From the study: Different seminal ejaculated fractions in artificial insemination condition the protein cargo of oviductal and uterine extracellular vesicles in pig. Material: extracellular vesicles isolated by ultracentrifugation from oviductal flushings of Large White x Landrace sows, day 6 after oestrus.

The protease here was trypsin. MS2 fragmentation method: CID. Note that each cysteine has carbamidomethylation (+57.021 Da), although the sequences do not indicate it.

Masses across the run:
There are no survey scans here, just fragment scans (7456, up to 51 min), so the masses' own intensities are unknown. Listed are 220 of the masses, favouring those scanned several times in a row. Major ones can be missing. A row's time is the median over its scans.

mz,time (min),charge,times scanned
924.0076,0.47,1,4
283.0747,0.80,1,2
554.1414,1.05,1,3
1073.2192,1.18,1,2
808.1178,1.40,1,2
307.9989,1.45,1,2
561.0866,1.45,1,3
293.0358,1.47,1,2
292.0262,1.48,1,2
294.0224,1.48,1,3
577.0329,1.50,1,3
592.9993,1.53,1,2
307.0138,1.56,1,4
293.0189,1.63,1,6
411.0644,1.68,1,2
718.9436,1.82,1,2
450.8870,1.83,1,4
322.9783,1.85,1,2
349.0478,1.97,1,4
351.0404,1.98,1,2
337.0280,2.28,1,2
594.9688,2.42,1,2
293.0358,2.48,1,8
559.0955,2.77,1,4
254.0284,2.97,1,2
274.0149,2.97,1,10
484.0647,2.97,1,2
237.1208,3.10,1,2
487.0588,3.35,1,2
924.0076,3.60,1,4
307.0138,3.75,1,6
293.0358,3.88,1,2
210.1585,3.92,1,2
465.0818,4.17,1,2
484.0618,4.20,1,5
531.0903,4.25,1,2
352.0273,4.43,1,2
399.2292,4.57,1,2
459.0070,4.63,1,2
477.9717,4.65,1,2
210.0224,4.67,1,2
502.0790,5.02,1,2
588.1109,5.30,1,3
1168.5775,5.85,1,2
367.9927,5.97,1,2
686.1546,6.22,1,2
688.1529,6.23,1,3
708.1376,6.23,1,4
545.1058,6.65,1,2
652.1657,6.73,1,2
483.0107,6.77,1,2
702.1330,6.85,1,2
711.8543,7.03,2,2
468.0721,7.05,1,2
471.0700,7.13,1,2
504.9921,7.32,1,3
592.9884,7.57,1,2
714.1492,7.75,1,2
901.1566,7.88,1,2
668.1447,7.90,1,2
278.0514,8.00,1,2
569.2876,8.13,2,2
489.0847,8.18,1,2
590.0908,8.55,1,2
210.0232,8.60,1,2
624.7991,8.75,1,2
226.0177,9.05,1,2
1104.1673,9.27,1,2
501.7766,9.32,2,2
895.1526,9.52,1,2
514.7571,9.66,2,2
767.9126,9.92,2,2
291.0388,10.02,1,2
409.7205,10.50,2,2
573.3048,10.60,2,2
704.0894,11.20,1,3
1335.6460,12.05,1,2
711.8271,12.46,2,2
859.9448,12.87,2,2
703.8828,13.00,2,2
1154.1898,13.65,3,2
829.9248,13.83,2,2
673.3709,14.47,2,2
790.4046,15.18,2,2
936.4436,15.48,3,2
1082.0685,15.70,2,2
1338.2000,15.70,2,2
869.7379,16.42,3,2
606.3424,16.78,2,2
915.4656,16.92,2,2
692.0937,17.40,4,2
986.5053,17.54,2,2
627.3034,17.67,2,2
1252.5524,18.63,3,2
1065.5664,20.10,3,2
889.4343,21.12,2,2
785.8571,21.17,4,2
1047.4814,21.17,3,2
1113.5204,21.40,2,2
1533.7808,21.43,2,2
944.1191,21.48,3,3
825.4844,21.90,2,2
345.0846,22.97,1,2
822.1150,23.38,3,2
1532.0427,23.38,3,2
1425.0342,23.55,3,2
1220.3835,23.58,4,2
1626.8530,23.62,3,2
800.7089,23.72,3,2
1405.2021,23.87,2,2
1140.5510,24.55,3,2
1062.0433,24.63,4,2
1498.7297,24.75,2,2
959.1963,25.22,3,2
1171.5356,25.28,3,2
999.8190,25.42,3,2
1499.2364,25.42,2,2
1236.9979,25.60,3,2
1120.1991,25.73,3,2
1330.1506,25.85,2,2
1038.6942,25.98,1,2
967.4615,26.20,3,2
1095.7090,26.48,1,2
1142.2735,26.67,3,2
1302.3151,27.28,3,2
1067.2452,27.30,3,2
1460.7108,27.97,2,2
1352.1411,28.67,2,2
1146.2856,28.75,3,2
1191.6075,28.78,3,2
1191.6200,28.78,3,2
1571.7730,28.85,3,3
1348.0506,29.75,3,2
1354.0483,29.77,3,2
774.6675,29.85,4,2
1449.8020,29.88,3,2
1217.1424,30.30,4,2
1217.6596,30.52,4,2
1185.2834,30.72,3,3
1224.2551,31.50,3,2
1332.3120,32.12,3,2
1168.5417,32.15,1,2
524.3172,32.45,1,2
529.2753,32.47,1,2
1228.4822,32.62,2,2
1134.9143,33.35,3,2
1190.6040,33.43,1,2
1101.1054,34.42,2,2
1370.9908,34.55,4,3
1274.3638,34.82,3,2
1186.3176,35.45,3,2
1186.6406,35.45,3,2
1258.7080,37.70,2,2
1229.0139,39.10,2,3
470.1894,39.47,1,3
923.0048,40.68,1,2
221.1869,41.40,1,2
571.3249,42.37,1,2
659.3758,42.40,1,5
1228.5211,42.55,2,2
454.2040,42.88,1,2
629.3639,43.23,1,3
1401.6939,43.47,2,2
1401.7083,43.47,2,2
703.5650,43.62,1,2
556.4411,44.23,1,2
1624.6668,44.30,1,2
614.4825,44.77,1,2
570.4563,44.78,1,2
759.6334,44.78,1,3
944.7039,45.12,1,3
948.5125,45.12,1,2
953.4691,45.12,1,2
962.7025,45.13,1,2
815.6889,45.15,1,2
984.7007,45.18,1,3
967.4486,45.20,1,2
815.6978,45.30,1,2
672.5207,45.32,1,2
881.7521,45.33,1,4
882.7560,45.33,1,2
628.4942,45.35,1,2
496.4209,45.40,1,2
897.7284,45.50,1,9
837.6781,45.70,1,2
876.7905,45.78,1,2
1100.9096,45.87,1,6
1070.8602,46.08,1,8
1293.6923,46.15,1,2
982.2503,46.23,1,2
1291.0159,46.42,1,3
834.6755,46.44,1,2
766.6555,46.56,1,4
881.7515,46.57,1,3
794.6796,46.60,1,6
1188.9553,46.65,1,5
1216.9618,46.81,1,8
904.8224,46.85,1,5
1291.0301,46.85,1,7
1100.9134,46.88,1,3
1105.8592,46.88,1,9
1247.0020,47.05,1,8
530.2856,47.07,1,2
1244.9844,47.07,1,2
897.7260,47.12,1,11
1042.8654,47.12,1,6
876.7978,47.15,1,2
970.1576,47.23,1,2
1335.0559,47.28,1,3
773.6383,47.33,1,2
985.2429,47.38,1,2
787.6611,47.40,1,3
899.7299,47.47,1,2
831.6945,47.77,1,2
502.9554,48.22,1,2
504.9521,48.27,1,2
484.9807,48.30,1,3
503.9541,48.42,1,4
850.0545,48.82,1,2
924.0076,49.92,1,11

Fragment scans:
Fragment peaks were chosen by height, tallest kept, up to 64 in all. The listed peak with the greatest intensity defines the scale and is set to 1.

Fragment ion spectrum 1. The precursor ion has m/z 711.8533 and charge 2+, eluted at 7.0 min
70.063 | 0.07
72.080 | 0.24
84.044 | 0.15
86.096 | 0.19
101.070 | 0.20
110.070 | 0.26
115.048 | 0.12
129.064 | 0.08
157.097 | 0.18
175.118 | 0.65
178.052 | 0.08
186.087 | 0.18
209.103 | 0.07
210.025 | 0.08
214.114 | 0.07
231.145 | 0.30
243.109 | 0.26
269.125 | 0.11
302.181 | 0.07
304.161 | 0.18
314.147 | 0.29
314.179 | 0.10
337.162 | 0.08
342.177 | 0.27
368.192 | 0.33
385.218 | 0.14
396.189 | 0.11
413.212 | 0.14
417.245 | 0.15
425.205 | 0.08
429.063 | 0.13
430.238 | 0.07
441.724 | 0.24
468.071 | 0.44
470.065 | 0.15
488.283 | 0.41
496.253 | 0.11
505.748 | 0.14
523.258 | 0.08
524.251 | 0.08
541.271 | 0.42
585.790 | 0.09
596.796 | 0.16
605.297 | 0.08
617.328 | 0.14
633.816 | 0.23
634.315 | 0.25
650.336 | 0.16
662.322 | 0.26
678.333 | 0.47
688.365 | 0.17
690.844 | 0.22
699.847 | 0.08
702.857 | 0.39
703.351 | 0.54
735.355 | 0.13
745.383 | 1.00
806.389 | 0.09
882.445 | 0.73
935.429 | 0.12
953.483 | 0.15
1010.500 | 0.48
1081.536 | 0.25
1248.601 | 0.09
Peptide matches:
1. VGGQAGAHGAEALER - 0.99
Protein: Hemoglobin subunit alpha (HBA, P01965) (or a close relative)
Assignments: y7 at 745.38 | y8 at 882.45 | y1 at 175.12 | precursor-NH3++ at 703.35 | y10 at 1010.50 | b8 at 678.33 | b7 at 541.27 | y4 at 488.28 | precursor-H2O++ at 702.86 | int GGQA at 314.15 | b4 at 342.18 | int GGQ at 243.11 | imm(H) at 110.07 | y14++ at 662.32 | y11 at 1081.54 | y13++ iso1 at 634.32 | y8++ at 441.72 | imm(V) at 72.08 | y13++ at 633.82 | imm(Q) at 101.07 | imm(L/I) at 86.10 | int GQ at 186.09 | b2 at 157.10 | y2 at 304.16 | y6 at 688.37 | a8 at 650.34 | y12-NH3++ at 596.80 | imm(E-H2O) at 84.04 | y3 at 417.25 | y9 at 953.48 | b5 at 413.21 | y10++ at 505.75 | y5 at 617.33 | a5 at 385.22 | b9 at 735.36 | b11 at 935.43 | b5-NH3 at 396.19 | b14 at 1248.60 | b10 at 806.39 | y12++ at 605.30 | int AG at 129.06 | b7-H2O at 523.26 | b7-NH3 at 524.25 | int AGAH at 337.16 | int AH at 209.10

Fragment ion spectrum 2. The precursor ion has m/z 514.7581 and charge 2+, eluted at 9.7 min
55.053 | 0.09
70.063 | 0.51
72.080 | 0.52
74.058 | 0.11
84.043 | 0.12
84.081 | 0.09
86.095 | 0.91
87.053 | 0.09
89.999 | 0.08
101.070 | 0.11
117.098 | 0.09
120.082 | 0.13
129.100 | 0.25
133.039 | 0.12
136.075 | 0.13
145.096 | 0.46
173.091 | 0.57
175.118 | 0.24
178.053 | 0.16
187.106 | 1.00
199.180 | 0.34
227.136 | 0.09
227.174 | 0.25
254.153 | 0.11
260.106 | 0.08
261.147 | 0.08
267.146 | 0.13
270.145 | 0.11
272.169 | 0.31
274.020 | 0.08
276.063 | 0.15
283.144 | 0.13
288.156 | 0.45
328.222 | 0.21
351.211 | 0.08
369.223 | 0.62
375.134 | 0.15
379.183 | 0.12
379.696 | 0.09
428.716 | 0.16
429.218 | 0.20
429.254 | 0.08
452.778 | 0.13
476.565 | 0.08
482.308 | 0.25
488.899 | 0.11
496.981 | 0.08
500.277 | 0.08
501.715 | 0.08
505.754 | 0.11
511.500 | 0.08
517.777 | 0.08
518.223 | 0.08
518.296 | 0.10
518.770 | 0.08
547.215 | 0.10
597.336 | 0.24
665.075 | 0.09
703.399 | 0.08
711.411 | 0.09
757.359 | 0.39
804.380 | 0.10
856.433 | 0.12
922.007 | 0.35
Peptide matches:
1. TAVCDIPPR - 0.99
Protein: Tubulin beta chain (TUBB, Q767L7) (or a close relative)
Assignments: imm(L/I) at 86.10 | y3 at 369.22 | b2 at 173.09 | imm(V) at 72.08 | imm(P) at 70.06 | a2 at 145.10 | b7 at 757.36 | y2 at 272.17 | y4 at 482.31 | y5 at 597.34 | y1 at 175.12 | y7++ at 428.72 | int CD at 276.06 | int VCD at 375.13 | y7 at 856.43 | y6++ at 379.18 | precursor-H2O++ at 505.75 | b3-H2O at 254.15 | b5 at 547.22 | int VC at 260.11 | y3-H2O at 351.21

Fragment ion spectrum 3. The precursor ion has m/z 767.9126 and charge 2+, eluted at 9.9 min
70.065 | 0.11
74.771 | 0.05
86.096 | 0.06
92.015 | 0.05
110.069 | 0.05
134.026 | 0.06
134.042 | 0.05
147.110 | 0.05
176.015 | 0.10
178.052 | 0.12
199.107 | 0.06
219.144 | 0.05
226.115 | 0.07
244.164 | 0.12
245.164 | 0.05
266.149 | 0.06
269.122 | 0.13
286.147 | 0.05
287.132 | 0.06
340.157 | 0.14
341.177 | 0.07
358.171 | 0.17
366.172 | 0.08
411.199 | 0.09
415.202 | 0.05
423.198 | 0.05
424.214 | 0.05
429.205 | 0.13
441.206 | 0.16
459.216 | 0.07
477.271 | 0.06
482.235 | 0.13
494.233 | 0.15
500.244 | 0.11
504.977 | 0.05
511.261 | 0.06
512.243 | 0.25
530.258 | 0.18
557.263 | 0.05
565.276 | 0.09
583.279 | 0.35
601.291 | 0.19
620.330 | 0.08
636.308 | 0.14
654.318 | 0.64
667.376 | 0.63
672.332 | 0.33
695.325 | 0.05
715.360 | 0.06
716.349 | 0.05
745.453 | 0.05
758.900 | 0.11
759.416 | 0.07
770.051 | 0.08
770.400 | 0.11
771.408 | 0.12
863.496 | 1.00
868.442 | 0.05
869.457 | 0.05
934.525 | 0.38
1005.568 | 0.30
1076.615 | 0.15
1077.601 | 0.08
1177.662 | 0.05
Peptide matches:
1. ATAGGTAAAPVPPASAPK - 0.90
Protein: Large ribosomal subunit protein eL29 (RPL29, Q95281)
Assignments: y9 at 863.50 | b9-H2O at 654.32 | y7 at 667.38 | y10 at 934.53 | b8-H2O at 583.28 | b9 at 672.33 | y11 at 1005.57 | b7-H2O at 512.24 | b8 at 601.29 | b7 at 530.26 | b5 at 358.17 | b6-H2O at 441.21 | y12 at 1076.62 | b5-H2O at 340.16 | y2 at 244.16 | imm(P) at 70.07 | precursor-H2O++ at 758.90 | b6 at 459.22 | b3-H2O at 226.12 | precursor-NH3++ at 759.42 | int TAGG at 287.13 | int PPA at 266.15 | int PPASA at 424.21 | y1 at 147.11 | y13 at 1177.66 | b11 at 868.44

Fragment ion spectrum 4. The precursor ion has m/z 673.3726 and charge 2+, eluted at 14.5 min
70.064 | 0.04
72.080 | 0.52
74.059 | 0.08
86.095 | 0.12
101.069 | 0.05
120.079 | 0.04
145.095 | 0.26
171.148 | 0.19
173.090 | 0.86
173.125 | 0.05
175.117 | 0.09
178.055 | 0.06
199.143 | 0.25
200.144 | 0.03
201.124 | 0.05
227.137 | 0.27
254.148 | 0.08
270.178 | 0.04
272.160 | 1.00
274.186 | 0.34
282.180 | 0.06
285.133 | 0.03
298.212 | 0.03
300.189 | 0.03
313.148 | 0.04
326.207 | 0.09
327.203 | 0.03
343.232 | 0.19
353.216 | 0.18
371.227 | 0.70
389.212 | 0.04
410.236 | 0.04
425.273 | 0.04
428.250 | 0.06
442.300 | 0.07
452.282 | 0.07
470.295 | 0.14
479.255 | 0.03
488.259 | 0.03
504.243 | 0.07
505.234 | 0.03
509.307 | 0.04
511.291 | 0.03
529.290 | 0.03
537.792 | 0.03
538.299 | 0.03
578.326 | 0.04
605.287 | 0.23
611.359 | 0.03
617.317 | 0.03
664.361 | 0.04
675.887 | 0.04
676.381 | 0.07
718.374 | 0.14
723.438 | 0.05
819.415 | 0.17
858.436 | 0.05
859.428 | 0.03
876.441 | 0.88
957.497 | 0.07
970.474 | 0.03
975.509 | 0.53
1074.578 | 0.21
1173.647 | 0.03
Peptide matches:
1. TAVVVGTITDDVR - 0.99
Protein: Large ribosomal subunit protein eL18 (RPL18, Q95342)
Assignments: b3 at 272.16 | y8 at 876.44 | b2 at 173.09 | b4 at 371.23 | y9 at 975.51 | imm(V) at 72.08 | y2 at 274.19 | a2 at 145.10 | int VV at 199.14 | y5 at 605.29 | y10 at 1074.58 | a4 at 343.23 | int VV-CO at 171.15 | b4-H2O at 353.22 | y7 at 819.42 | y6 at 718.37 | b5 at 470.30 | imm(L/I) at 86.10 | y1 at 175.12 | a1 at 74.06 | b3-H2O at 254.15 | y4 at 504.24 | a5 at 442.30 | b5-H2O at 452.28 | y9-H2O at 957.50 | y8-H2O at 858.44 | b8-H2O at 723.44 | b6-H2O at 509.31 | y3 at 389.21 | int AVV at 270.18 | precursor-H2O++ at 664.36 | y11-H2O++ at 578.33 | y9++ at 488.26 | y10++ iso1 at 538.30 | y9-H2O++ at 479.26 | y11 at 1173.65 | y10++ at 537.79 | int VVV at 298.21

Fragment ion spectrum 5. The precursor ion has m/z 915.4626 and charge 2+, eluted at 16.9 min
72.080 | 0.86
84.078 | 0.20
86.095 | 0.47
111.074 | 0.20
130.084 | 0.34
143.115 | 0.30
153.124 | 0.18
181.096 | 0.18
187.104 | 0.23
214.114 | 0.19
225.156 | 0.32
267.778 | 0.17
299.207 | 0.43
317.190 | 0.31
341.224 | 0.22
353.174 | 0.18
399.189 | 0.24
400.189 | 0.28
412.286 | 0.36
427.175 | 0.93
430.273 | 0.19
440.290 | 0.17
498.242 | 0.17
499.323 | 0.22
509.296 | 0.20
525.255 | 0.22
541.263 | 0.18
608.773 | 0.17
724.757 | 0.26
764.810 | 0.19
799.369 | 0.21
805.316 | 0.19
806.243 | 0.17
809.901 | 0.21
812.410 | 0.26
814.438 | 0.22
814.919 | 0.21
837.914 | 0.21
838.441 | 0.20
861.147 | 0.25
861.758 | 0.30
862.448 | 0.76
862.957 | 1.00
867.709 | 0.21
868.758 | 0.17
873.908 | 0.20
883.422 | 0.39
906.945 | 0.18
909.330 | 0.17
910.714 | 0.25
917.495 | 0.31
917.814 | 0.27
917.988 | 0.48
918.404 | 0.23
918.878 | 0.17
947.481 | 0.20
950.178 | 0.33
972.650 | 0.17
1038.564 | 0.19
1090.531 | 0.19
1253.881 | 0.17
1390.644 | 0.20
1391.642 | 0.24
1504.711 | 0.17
Peptide matches:
1. GVGIISEGNETVEDIAAR - 0.60
2. something unlisted - 0.40
Protein: Sodium/potassium-transporting ATPase subunit alpha-1 (ATP1A1, P05024) (or a close relative), if the peptide is right
Assignments: imm(V) at 72.08 | imm(L/I) at 86.10 | y3 at 317.19 | y13 iso1 at 1391.64 | y13 at 1390.64 | y4 at 430.27 | precursor-NH3++ at 906.95 | b5 at 440.29

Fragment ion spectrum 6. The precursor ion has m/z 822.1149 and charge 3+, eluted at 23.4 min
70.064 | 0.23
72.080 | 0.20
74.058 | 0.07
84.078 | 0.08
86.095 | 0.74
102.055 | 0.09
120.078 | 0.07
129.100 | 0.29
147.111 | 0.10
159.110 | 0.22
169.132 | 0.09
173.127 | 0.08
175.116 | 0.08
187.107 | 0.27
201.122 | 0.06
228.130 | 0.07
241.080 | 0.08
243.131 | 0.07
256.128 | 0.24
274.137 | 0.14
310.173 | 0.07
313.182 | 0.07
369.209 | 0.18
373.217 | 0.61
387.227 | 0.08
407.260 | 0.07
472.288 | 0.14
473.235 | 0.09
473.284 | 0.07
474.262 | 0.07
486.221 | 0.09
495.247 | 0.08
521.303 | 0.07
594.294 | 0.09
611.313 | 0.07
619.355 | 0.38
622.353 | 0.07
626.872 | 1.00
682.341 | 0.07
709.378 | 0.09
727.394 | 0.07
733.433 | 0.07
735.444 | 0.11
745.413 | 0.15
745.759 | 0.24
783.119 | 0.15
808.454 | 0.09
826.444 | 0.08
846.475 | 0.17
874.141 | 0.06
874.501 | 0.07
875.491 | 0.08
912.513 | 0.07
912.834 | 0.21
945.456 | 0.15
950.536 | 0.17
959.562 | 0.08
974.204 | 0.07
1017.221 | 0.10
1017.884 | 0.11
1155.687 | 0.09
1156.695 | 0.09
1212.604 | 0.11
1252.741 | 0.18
Peptide matches:
1. SVSISGPVVEEQPPVLNIFVPTR - 0.99
Protein: Ig mu chain C region (A0A8D0SB03)
Assignments: y11++ at 626.87 | imm(L/I) at 86.10 | y3 at 373.22 | y5 at 619.36 | b2 at 187.11 | b3-H2O at 256.13 | imm(P) at 70.06 | a2 at 159.11 | imm(V) at 72.08 | b4-H2O at 369.21 | y11 at 1252.74 | y7 at 846.48 | y4 at 472.29 | b3 at 274.14 | b12 at 1212.60 | y10 iso1 at 1156.70 | b9-H2O at 808.45 | imm(E) at 102.06 | b8-H2O at 709.38 | y10 at 1155.69 | int VEEQ at 486.22 | int SI-CO at 173.13 | y8 at 959.56 | b4 at 387.23 | y1 at 175.12 | imm(F) at 120.08 | int PVVEEQ at 682.34 | b8 at 727.39 | y4-NH3++ at 228.13 | b5 at 474.26 | y9-NH3++ at 521.30 | int SI at 201.12

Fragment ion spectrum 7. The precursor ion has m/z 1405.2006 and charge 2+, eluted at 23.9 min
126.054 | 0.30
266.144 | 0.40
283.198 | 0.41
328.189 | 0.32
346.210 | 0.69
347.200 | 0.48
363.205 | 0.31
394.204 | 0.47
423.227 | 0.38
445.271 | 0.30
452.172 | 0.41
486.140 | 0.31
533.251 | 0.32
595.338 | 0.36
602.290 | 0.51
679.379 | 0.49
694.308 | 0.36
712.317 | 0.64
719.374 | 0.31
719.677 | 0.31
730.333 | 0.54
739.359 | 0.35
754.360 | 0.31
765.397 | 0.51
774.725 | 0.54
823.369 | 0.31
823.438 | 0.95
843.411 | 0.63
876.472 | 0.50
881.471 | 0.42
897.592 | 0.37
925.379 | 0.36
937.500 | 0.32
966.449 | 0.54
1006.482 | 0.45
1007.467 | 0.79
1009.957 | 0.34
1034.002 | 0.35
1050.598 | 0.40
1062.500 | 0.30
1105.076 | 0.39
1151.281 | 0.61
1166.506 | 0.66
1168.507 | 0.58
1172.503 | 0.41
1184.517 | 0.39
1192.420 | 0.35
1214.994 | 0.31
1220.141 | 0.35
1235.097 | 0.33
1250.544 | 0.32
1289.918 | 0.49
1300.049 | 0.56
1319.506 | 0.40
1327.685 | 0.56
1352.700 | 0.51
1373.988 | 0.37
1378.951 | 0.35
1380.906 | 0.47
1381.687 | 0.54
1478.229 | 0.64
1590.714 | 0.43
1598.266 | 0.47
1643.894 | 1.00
Peptide matches:
1. DGILSDEIYCPPETAVLLGSYAVQAK - 0.90
Protein: Ezrin (A0A480UUL9)
Assignments: y16 at 1643.89 | y8 at 823.44 | y3 at 346.21 | b10 at 1166.51 | b7-H2O at 712.32 | b8 at 843.41 | b7 at 730.33 | y6 at 679.38 | b9 at 1006.48 | b14 at 1590.71 | y20++ at 1105.08 | y4 at 445.27

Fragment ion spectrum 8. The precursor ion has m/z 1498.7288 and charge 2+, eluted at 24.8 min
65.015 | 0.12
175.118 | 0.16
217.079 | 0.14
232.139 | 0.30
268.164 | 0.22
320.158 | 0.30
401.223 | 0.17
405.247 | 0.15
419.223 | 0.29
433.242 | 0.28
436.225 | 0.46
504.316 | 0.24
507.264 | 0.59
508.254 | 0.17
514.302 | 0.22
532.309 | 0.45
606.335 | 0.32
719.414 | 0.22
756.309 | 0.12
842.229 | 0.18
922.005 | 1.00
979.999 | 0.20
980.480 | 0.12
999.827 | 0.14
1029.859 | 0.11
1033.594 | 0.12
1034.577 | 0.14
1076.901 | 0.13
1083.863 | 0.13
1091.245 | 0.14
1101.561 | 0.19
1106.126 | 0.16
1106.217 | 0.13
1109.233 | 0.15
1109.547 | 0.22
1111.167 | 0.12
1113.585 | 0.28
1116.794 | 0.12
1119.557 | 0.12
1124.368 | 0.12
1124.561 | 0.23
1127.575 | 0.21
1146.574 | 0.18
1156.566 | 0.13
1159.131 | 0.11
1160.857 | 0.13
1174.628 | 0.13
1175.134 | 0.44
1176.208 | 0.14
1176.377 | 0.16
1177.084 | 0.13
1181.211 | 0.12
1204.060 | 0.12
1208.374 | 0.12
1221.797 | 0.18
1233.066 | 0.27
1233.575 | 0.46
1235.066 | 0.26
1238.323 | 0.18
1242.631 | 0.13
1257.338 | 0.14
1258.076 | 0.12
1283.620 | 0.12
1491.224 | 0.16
Peptide matches:
1. ITAFVPNDGCLNFIEENDEVLVAGFGR - 0.90
Protein: Small ribosomal subunit protein uS12 (RPS23, Q6SA96)
Assignments: y5 at 507.26 | y22++ iso1 at 1233.58 | y4 at 436.23 | b5 at 532.31 | y6 at 606.34 | y2 at 232.14 | int TAF at 320.16 | int TAFV at 419.22 | b4 at 433.24 | y22++ at 1233.07 | a5 at 504.32 | y7 at 719.41 | b5-H2O at 514.30 | b3-H2O at 268.16 | y1 at 175.12 | a4 at 405.25

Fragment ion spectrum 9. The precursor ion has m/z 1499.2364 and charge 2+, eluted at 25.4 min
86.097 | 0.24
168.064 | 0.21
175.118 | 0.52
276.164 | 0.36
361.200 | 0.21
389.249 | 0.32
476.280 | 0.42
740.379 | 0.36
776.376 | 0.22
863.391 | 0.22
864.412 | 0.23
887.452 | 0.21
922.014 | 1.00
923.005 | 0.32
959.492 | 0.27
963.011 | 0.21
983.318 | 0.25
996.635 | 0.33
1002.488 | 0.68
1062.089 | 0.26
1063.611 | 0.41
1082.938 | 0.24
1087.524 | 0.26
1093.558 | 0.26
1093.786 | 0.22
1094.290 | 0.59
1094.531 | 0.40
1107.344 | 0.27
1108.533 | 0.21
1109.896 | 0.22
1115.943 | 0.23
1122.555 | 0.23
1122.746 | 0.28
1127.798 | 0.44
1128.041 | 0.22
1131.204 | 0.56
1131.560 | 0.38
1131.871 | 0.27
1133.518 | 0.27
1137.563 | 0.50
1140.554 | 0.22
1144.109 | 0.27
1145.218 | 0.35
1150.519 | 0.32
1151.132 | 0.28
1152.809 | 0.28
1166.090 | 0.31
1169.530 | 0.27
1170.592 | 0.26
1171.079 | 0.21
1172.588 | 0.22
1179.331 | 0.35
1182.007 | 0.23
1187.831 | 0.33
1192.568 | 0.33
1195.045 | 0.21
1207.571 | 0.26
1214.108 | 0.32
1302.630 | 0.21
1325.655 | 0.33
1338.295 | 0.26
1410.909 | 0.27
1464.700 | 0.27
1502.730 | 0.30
Peptide matches:
1. TLSSSTQASIEIDSLYEGIDFYTSITR - 0.90
Protein: Heat shock cognate 71 kDa protein isoform X1 (A0A480ECX1)
Assignments: y8 at 1002.49 | y1 at 175.12 | y4 at 476.28 | y6 at 740.38 | y2 at 276.16 | y3 at 389.25 | y12 at 1464.70 | b11-H2O at 1087.52 | imm(L/I) at 86.10 | y10 at 1172.59 | b8 at 776.38 | y7 at 887.45

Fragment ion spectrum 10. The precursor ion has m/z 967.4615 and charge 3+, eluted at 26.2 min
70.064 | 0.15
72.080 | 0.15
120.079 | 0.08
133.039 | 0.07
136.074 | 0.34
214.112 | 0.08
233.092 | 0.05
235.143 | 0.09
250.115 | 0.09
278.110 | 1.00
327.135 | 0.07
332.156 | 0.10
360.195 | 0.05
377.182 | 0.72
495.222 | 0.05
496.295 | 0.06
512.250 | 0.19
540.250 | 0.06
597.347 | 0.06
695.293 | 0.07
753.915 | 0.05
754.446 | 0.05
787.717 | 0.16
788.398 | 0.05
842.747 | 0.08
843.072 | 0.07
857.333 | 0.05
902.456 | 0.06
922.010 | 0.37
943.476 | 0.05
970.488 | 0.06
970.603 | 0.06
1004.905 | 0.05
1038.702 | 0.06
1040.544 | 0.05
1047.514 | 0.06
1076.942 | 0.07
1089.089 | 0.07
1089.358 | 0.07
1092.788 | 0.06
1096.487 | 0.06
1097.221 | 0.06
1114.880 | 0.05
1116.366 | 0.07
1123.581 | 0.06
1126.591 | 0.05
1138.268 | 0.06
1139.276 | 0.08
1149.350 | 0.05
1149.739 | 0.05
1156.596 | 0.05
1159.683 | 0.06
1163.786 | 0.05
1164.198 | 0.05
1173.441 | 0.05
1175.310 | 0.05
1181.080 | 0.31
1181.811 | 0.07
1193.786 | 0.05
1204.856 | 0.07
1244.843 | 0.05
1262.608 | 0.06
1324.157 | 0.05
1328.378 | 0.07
Peptide matches:
1. YNVYPTYDFACPIVDSIEGVTHALR - 0.90
Protein: Bifunctional glutamate/proline--tRNA ligase (A0A480K0L8)
Assignments: b2 at 278.11 | b3 at 377.18 | imm(Y) at 136.07 | y21++ at 1181.08 | a4 at 512.25 | imm(V) at 72.08 | imm(P) at 70.06 | a2 at 250.12 | imm(F) at 120.08 | y22++ at 1262.61 | b4 at 540.25 | y5 at 597.35 | y4 at 496.30 | y14++ at 753.92

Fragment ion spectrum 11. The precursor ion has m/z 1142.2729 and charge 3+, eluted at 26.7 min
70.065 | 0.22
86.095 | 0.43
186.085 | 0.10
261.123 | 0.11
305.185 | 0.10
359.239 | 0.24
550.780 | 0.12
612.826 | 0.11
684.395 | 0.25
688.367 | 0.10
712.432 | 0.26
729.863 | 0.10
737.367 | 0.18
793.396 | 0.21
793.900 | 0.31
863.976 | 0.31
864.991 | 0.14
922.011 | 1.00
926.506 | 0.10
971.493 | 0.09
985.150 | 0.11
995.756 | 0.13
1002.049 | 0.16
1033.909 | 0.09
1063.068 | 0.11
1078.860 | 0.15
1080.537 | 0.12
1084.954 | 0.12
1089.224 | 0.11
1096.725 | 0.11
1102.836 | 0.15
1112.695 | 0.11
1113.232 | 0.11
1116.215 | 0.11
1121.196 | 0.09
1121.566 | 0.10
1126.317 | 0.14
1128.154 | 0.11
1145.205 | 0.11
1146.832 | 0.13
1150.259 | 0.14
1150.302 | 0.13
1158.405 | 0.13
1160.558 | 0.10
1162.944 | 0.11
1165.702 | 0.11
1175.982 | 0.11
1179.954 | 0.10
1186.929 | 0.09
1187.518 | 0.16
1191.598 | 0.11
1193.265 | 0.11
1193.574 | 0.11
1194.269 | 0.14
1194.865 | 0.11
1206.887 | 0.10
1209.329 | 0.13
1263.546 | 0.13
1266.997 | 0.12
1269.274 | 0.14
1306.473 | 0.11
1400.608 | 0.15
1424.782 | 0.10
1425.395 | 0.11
Peptide matches:
1. KGQVLSVCVEEENIIPYITNVLQNPDLALR - 0.60
2. something unlisted - 0.40
Protein: Clathrin heavy chain (A0A4X1SSY6), if the peptide is right
Assignments: imm(L/I) at 86.10 | y15++ at 863.98 | b14++ iso1 at 793.90 | b7 at 712.43 | y6 at 684.40 | y3 at 359.24 | imm(P) at 70.07 | b14++ at 793.40 | y8 at 926.51 | int PYITNV at 688.37

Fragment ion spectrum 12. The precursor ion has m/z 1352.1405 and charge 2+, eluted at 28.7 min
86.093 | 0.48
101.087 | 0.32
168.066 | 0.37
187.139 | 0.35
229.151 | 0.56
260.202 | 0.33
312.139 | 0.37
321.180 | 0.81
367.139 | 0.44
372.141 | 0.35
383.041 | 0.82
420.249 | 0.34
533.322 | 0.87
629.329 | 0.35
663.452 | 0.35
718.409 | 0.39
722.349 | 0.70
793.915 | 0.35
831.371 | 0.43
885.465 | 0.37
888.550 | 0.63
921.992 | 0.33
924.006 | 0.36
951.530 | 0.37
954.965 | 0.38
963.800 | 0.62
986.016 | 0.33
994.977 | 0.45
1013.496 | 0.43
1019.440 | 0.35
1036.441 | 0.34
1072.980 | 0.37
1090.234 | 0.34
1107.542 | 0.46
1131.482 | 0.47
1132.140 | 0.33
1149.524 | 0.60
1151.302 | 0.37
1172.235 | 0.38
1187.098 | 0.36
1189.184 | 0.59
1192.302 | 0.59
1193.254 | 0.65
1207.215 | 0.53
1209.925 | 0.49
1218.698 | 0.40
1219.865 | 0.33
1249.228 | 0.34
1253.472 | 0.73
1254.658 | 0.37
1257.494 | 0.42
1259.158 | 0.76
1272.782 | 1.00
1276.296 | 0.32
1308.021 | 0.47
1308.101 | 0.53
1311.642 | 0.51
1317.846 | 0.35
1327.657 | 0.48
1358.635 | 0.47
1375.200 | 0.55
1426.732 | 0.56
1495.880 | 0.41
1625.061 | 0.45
Peptide matches:
1. TIELSDDDFLGEFECTLGQIVSSK - 0.90
Protein: Copine-3 (WWP1, A0A8D1GC38)
Assignments: y5 at 533.32 | y3 at 321.18 | b10 at 1149.52 | y7 at 718.41 | y4 at 420.25 | b9 at 1036.44

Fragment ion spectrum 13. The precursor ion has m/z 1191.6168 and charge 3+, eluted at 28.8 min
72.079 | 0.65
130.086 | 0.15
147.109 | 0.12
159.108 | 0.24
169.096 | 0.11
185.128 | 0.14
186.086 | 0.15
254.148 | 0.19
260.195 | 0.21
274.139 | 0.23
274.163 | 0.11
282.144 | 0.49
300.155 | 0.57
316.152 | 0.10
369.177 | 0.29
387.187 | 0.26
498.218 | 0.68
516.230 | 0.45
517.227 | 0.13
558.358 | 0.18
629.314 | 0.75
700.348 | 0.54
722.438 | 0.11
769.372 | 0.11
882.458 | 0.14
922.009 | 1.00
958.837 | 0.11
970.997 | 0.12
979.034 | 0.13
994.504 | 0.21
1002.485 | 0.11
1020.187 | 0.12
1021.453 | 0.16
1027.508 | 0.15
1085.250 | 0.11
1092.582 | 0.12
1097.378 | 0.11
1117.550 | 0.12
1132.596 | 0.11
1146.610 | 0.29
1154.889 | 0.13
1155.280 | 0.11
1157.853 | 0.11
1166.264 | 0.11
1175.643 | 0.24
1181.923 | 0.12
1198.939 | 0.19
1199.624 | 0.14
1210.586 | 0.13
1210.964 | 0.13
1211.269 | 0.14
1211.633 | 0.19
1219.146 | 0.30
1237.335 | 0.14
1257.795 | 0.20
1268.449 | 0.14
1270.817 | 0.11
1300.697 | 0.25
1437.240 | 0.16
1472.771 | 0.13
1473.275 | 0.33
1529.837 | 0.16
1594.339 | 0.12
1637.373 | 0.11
Peptide matches:
1. (+42.01)-ASVSELACIYSALILHDDEVTVTEDKINALIK - 0.90
Protein: Large ribosomal subunit protein P1 (A0A4X1U877)
Assignments: b6 at 629.31 | b5-H2O at 498.22 | imm(V) at 72.08 | b3 at 300.16 | b7 at 700.35 | b3-H2O at 282.14 | b5 at 516.23 | y26++ iso1 at 1473.28 | y22++ at 1219.15 | b4-H2O at 369.18 | b4 at 387.19 | y23++ at 1300.70 | y21++ at 1175.64 | int SVS at 274.14 | y2 at 260.20 | y5 at 558.36 | y25++ at 1437.24 | int NA at 186.09 | y1-NH3 at 130.09 | int LA at 185.13 | y26++ at 1472.77 | y29++ at 1637.37 | y13++ at 722.44 | int VSE at 316.15

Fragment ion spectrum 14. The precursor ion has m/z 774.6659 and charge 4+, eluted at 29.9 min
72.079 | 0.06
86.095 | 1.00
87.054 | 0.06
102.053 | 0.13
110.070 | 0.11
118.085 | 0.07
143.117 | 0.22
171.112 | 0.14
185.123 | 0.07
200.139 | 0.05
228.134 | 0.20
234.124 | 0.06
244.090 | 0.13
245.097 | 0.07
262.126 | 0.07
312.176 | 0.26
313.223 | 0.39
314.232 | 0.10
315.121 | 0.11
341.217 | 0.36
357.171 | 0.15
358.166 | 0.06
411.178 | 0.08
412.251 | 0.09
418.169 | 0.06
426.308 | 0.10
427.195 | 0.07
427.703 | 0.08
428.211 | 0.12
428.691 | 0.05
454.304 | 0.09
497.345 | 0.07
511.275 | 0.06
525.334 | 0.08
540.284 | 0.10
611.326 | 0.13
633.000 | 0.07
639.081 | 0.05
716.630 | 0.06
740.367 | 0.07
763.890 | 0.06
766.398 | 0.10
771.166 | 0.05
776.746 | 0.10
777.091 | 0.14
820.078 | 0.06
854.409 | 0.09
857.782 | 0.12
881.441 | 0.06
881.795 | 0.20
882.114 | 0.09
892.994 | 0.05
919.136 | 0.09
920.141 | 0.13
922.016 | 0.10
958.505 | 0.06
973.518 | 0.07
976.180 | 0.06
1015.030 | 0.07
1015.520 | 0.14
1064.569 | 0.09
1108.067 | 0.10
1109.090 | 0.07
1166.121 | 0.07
Peptide matches:
1. IGGILANELSVDEAALHAAVIAINEAIDHR - 0.99
Protein: Ras GTPase-activating-like protein IQGAP1 (ZNF774, A0A8D1QUC7)
Assignments: imm(L/I) at 86.10 | a4 at 313.22 | b4 at 341.22 | y2 at 312.18 | a2 at 143.12 | b3 at 228.13 | b2 at 171.11 | int NE at 244.09 | y5 at 611.33 | imm(E) at 102.05 | y24+++ at 857.78 | int LANE at 428.21 | imm(H) at 110.07 | y21++ at 1108.07 | y4 at 540.28 | y22+++ at 776.75 | a5 at 426.31 | int ILAN at 412.25 | y26+++ at 919.14 | y7 at 854.41 | b5 at 454.30 | y20++ at 1064.57 | y7++ at 427.70 | b6 at 525.33 | y6 at 740.37 | y19++ at 1015.03 | a6 at 497.35 | imm(N) at 87.05 | imm(V) at 72.08 | y25+++ at 881.44 | y17++ at 892.99 | a3 at 200.14

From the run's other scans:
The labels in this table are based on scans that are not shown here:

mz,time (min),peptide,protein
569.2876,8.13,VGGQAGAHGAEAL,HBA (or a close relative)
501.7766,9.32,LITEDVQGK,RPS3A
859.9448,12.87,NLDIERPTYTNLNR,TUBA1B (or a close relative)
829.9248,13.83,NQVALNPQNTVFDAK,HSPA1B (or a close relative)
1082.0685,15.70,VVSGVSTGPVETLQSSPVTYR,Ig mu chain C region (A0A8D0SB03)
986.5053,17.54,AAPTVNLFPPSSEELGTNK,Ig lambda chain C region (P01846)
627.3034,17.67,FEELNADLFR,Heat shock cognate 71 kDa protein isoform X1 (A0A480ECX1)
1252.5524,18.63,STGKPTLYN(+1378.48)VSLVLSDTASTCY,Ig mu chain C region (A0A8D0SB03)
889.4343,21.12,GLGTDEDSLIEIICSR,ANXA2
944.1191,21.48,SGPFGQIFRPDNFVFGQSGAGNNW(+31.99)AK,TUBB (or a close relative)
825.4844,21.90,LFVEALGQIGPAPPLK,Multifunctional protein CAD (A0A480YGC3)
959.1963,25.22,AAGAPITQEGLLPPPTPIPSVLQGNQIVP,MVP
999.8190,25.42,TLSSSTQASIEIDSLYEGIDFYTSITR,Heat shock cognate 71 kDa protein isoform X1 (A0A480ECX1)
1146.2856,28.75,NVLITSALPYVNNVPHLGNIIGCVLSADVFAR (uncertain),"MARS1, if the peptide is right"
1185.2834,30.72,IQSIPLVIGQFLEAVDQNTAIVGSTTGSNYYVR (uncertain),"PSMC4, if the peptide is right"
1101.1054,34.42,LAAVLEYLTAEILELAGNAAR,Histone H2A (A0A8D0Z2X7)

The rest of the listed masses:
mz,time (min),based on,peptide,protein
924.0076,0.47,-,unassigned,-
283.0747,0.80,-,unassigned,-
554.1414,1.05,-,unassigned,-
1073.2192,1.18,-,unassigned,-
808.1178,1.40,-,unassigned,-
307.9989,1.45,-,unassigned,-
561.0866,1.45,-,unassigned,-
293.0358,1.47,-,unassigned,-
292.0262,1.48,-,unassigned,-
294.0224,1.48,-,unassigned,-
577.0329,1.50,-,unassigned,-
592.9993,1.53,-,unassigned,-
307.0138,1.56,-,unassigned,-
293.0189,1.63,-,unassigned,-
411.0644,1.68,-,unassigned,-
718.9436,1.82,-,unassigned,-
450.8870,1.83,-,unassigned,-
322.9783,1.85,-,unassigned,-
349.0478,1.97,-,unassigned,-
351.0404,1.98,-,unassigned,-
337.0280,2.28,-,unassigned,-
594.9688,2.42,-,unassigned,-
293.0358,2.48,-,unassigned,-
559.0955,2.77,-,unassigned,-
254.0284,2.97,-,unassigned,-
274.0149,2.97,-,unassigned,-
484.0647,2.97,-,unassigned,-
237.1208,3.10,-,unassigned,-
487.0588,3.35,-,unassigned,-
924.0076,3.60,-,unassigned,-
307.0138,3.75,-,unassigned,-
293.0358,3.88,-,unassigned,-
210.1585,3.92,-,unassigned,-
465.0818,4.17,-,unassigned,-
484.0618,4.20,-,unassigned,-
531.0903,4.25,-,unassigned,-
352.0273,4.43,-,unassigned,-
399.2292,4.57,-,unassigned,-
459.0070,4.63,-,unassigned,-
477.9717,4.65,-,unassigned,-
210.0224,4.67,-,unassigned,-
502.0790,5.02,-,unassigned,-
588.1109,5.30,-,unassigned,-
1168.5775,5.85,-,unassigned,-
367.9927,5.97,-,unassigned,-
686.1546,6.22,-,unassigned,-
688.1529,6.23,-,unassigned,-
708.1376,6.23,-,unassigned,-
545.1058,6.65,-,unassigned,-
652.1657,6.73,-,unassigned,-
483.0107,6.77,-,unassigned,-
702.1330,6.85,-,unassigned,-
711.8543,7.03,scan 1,VGGQAGAHGAEALER,HBA (or a close relative)
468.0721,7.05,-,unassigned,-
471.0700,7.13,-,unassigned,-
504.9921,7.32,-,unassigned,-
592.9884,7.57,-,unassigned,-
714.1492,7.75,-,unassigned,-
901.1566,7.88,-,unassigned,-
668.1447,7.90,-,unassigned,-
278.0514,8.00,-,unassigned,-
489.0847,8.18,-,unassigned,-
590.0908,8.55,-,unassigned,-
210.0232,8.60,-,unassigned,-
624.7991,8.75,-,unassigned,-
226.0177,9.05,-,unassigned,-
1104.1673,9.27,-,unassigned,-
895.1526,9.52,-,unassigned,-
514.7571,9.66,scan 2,TAVCDIPPR,TUBB (or a close relative)
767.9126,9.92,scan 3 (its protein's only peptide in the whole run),ATAGGTAAAPVPPASAPK,RPL29 (rests on one peptide)
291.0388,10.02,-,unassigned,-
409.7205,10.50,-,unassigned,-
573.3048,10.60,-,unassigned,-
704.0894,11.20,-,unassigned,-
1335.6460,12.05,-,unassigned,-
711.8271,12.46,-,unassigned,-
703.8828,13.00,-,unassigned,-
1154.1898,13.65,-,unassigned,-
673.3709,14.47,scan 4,TAVVVGTITDDVR,RPL18
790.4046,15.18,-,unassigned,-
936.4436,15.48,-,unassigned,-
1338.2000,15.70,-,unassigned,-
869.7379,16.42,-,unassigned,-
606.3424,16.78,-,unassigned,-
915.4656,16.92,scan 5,GVGIISEGNETVEDIAAR (uncertain),"ATP1A1 (or a close relative), if the peptide is right"
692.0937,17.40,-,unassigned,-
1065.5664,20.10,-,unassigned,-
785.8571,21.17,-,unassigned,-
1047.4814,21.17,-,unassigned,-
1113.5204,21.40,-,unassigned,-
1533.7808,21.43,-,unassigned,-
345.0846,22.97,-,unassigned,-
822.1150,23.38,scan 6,SVSISGPVVEEQPPVLNIFVPTR,Ig mu chain C region (A0A8D0SB03)
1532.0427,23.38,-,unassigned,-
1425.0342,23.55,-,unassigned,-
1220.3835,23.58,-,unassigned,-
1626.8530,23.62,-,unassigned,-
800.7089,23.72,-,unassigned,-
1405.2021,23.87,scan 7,DGILSDEIYCPPETAVLLGSYAVQAK,Ezrin (A0A480UUL9)
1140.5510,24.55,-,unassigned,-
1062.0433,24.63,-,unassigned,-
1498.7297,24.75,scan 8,ITAFVPNDGCLNFIEENDEVLVAGFGR,RPS23
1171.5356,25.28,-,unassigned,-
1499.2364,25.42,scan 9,TLSSSTQASIEIDSLYEGIDFYTSITR,Heat shock cognate 71 kDa protein isoform X1 (A0A480ECX1)
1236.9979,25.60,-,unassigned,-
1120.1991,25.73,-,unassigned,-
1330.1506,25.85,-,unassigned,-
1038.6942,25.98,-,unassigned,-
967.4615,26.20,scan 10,YNVYPTYDFACPIVDSIEGVTHALR,Bifunctional glutamate/proline--tRNA ligase (A0A480K0L8)
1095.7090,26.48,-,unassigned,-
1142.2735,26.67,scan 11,KGQVLSVCVEEENIIPYITNVLQNPDLALR (uncertain),"Clathrin heavy chain (A0A4X1SSY6), if the peptide is right"
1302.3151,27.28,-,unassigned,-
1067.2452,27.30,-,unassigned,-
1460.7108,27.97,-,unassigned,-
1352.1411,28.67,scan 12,TIELSDDDFLGEFECTLGQIVSSK,WWP1
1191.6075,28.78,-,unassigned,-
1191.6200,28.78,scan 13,(+42.01)-ASVSELACIYSALILHDDEVTVTEDKINALIK,Large ribosomal subunit protein P1 (A0A4X1U877)
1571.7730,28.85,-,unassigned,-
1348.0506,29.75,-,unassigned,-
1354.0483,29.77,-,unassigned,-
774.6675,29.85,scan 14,IGGILANELSVDEAALHAAVIAINEAIDHR,ZNF774
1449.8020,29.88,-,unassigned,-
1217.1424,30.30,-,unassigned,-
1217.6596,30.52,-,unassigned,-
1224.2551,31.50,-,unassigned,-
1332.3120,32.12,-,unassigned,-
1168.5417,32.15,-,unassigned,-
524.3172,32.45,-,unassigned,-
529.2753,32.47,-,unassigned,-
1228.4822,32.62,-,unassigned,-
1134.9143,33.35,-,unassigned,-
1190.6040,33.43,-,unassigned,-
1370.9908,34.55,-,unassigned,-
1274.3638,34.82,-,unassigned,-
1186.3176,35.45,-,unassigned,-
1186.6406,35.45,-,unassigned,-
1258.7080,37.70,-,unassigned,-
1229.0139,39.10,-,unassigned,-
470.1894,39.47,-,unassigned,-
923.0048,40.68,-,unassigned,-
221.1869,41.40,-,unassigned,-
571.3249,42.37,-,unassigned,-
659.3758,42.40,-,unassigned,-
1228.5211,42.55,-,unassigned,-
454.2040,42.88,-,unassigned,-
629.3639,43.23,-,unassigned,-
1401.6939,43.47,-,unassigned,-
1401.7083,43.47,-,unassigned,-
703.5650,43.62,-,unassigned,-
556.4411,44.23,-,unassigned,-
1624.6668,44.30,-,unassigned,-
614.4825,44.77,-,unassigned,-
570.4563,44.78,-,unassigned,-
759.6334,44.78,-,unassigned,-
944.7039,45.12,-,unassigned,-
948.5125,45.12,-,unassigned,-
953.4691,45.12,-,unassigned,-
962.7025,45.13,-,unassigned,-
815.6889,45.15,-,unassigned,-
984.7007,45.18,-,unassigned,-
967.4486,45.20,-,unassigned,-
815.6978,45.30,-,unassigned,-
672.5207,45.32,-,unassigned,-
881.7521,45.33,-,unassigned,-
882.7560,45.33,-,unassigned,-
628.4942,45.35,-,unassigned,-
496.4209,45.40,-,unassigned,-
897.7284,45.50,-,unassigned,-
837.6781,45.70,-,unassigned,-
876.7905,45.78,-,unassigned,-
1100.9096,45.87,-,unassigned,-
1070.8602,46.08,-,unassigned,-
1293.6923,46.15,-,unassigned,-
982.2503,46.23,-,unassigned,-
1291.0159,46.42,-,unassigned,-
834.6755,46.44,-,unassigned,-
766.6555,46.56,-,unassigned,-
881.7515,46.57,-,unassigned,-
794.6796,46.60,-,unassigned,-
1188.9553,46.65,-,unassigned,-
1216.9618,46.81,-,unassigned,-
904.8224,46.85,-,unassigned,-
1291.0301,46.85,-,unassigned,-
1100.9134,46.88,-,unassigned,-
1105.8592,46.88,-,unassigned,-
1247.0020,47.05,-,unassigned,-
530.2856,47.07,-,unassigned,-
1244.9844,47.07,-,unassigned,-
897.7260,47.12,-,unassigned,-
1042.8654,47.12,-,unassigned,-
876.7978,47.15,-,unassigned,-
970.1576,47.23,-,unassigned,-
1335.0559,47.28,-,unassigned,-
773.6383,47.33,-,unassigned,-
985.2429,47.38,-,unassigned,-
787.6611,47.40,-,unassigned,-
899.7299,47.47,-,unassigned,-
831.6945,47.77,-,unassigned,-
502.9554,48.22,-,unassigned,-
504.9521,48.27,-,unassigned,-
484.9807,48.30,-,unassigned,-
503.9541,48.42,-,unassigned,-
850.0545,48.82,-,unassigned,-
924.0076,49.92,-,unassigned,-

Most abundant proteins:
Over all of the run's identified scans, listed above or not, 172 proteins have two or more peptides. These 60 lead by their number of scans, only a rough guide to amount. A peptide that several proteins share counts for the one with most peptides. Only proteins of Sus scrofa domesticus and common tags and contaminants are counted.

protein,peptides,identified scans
"Heat shock protein HSP 90-alpha (HSP90AA1, O02705)",38,48
"Tubulin beta chain (TUBB, Q767L7)",31,45
"Tubulin alpha-1B chain (TUBA1B, Q2XVP4)",31,42
"Annexin A2 (ANXA2, P19620)",26,39
"Hemoglobin subunit beta (HBB, P02067)",26,35
"Cytoplasmic dynein 1 heavy chain 1 (DYNC1H1, A0A287B9W3)",28,34
"Major vault protein (MVP, A0A4X1TW99)",25,33
Heat shock cognate 71 kDa protein isoform X1 (A0A480ECX1),21,31
"Hemoglobin subunit alpha (HBA, P01965)",20,31
Ig mu chain C region (A0A8D0SB03),18,28
"Transitional endoplasmic reticulum ATPase (VCP, P03974)",18,23
Annexin (A0A8D0ZKN2),14,20
UBR-type domain-containing protein (A0A8D0W8Q6),14,17
"Glyceraldehyde-3-phosphate dehydrogenase (GAPDH, P00355)",12,17
"Annexin A1 (ANXA1, P19619)",12,17
"Heat shock protein beta-1 (HSPB1, Q5S1U1)",12,16
"Elongation factor 1-alpha (EEF1A, Q0PY11)",14,15
Clathrin heavy chain (A0A4X1SSY6),12,14
Myosin-9 (A0A480IXC3),12,13
"Heat shock 70 kDa protein 1B (HSPA1B, Q6S4N2)",8,11
"Oviduct-specific glycoprotein (OVGP1, Q28990)",8,11
"Annexin A4 (ANXA4, P08132)",7,10
Histone H2A (A0A8D0Z2X7),6,10
Bifunctional glutamate/proline--tRNA ligase (A0A480K0L8),9,9
Large ribosomal subunit protein P2 (A0A480VEA4),6,9
Multifunctional protein CAD (A0A480YGC3),8,8
Annexin (A0A480XZU6),8,8
"Actin, cytoplasmic 1 (ACTB, Q6QAQ1)",7,8
"Pyruvate kinase (PKM, A0A0B8S031)",7,8
Aldehyde dehydrogenase (A0A480J2W5),6,8
"Large ribosomal subunit protein uL11 (RPL12, A0A0B8RZ72)",5,8
Ezrin (A0A480UUL9),5,8
"Small ribosomal subunit protein uS5 (RPS2, A0A8D0NC99)",5,8
"60S ribosomal protein L7a (RPL7A, A0A0B8RSA9)",7,7
PDZ domain-containing protein (A0A8D1WNQ8),7,7
"Microtubule associated protein 1B (MAP1B, A0A287BL20)",7,7
Calcium-transporting ATPase (A0A8D1L1N1),6,7
"Keratin, type I cytoskeletal 19 (A0A480NN13)",6,7
"Large ribosomal subunit protein uL10 (RPLP0, Q29214)",5,7
"Outer dynein arm-docking complex subunit 2 (ODAD2, A0A480NQN9)",5,7
Fatty acid synthase (A0A4X1U8L3),6,6
"Na(+)/H(+) exchange regulatory cofactor NHE-RF (NHERF1, A0A4X1SHQ2)",6,6
"Calcyphosin (CAPS, A0A8D0JQJ6)",6,6
"Cell division control protein 42 homolog (CDC42, Q007T2)",5,6
"Chloride intracellular channel protein (CLIC1, A0A0B8S0A2)",5,6
"Ras GTPase-activating-like protein IQGAP1 (ZNF774, A0A8D1QUC7)",5,6
Fibrinogen alpha chain (A0A8D1JIP8),5,6
"Histone H2B (H2BC9, A0A8D0R4J0)",5,6
"Guanine nucleotide-binding protein G(i) subunit alpha-2 (GNAI2, Q06AS6)",4,6
"40S ribosomal protein S7 (RPS7, A0A287A9Y6)",4,6
"Large ribosomal subunit protein eL31 (RPL31, P62901)",5,5
"Angiotensin-converting enzyme (ACE, F1RRW5)",5,5
"E3 ubiquitin/ISG15 ligase TRIM25 (TRIM25, A0A8D0RB89)",5,5
Tetratricopeptide repeat protein 38 (A0A8D0N9Z2),5,5
"DDAH family member 2, ADMA-independent (DDAH2, A0A8D0QC41)",5,5
"40S ribosomal protein S8 (RPS8, A0A4X1W9D1)",5,5
40S ribosomal protein S4 (A0A8D1KAW8),5,5
"RuvB-like helicase (RUVBL1, A0A8D1WY77)",5,5
"Protein S100-A11 (S100A11, P31950)",4,5
"Peptidyl-prolyl cis-trans isomerase A (PPIA, P62936)",4,5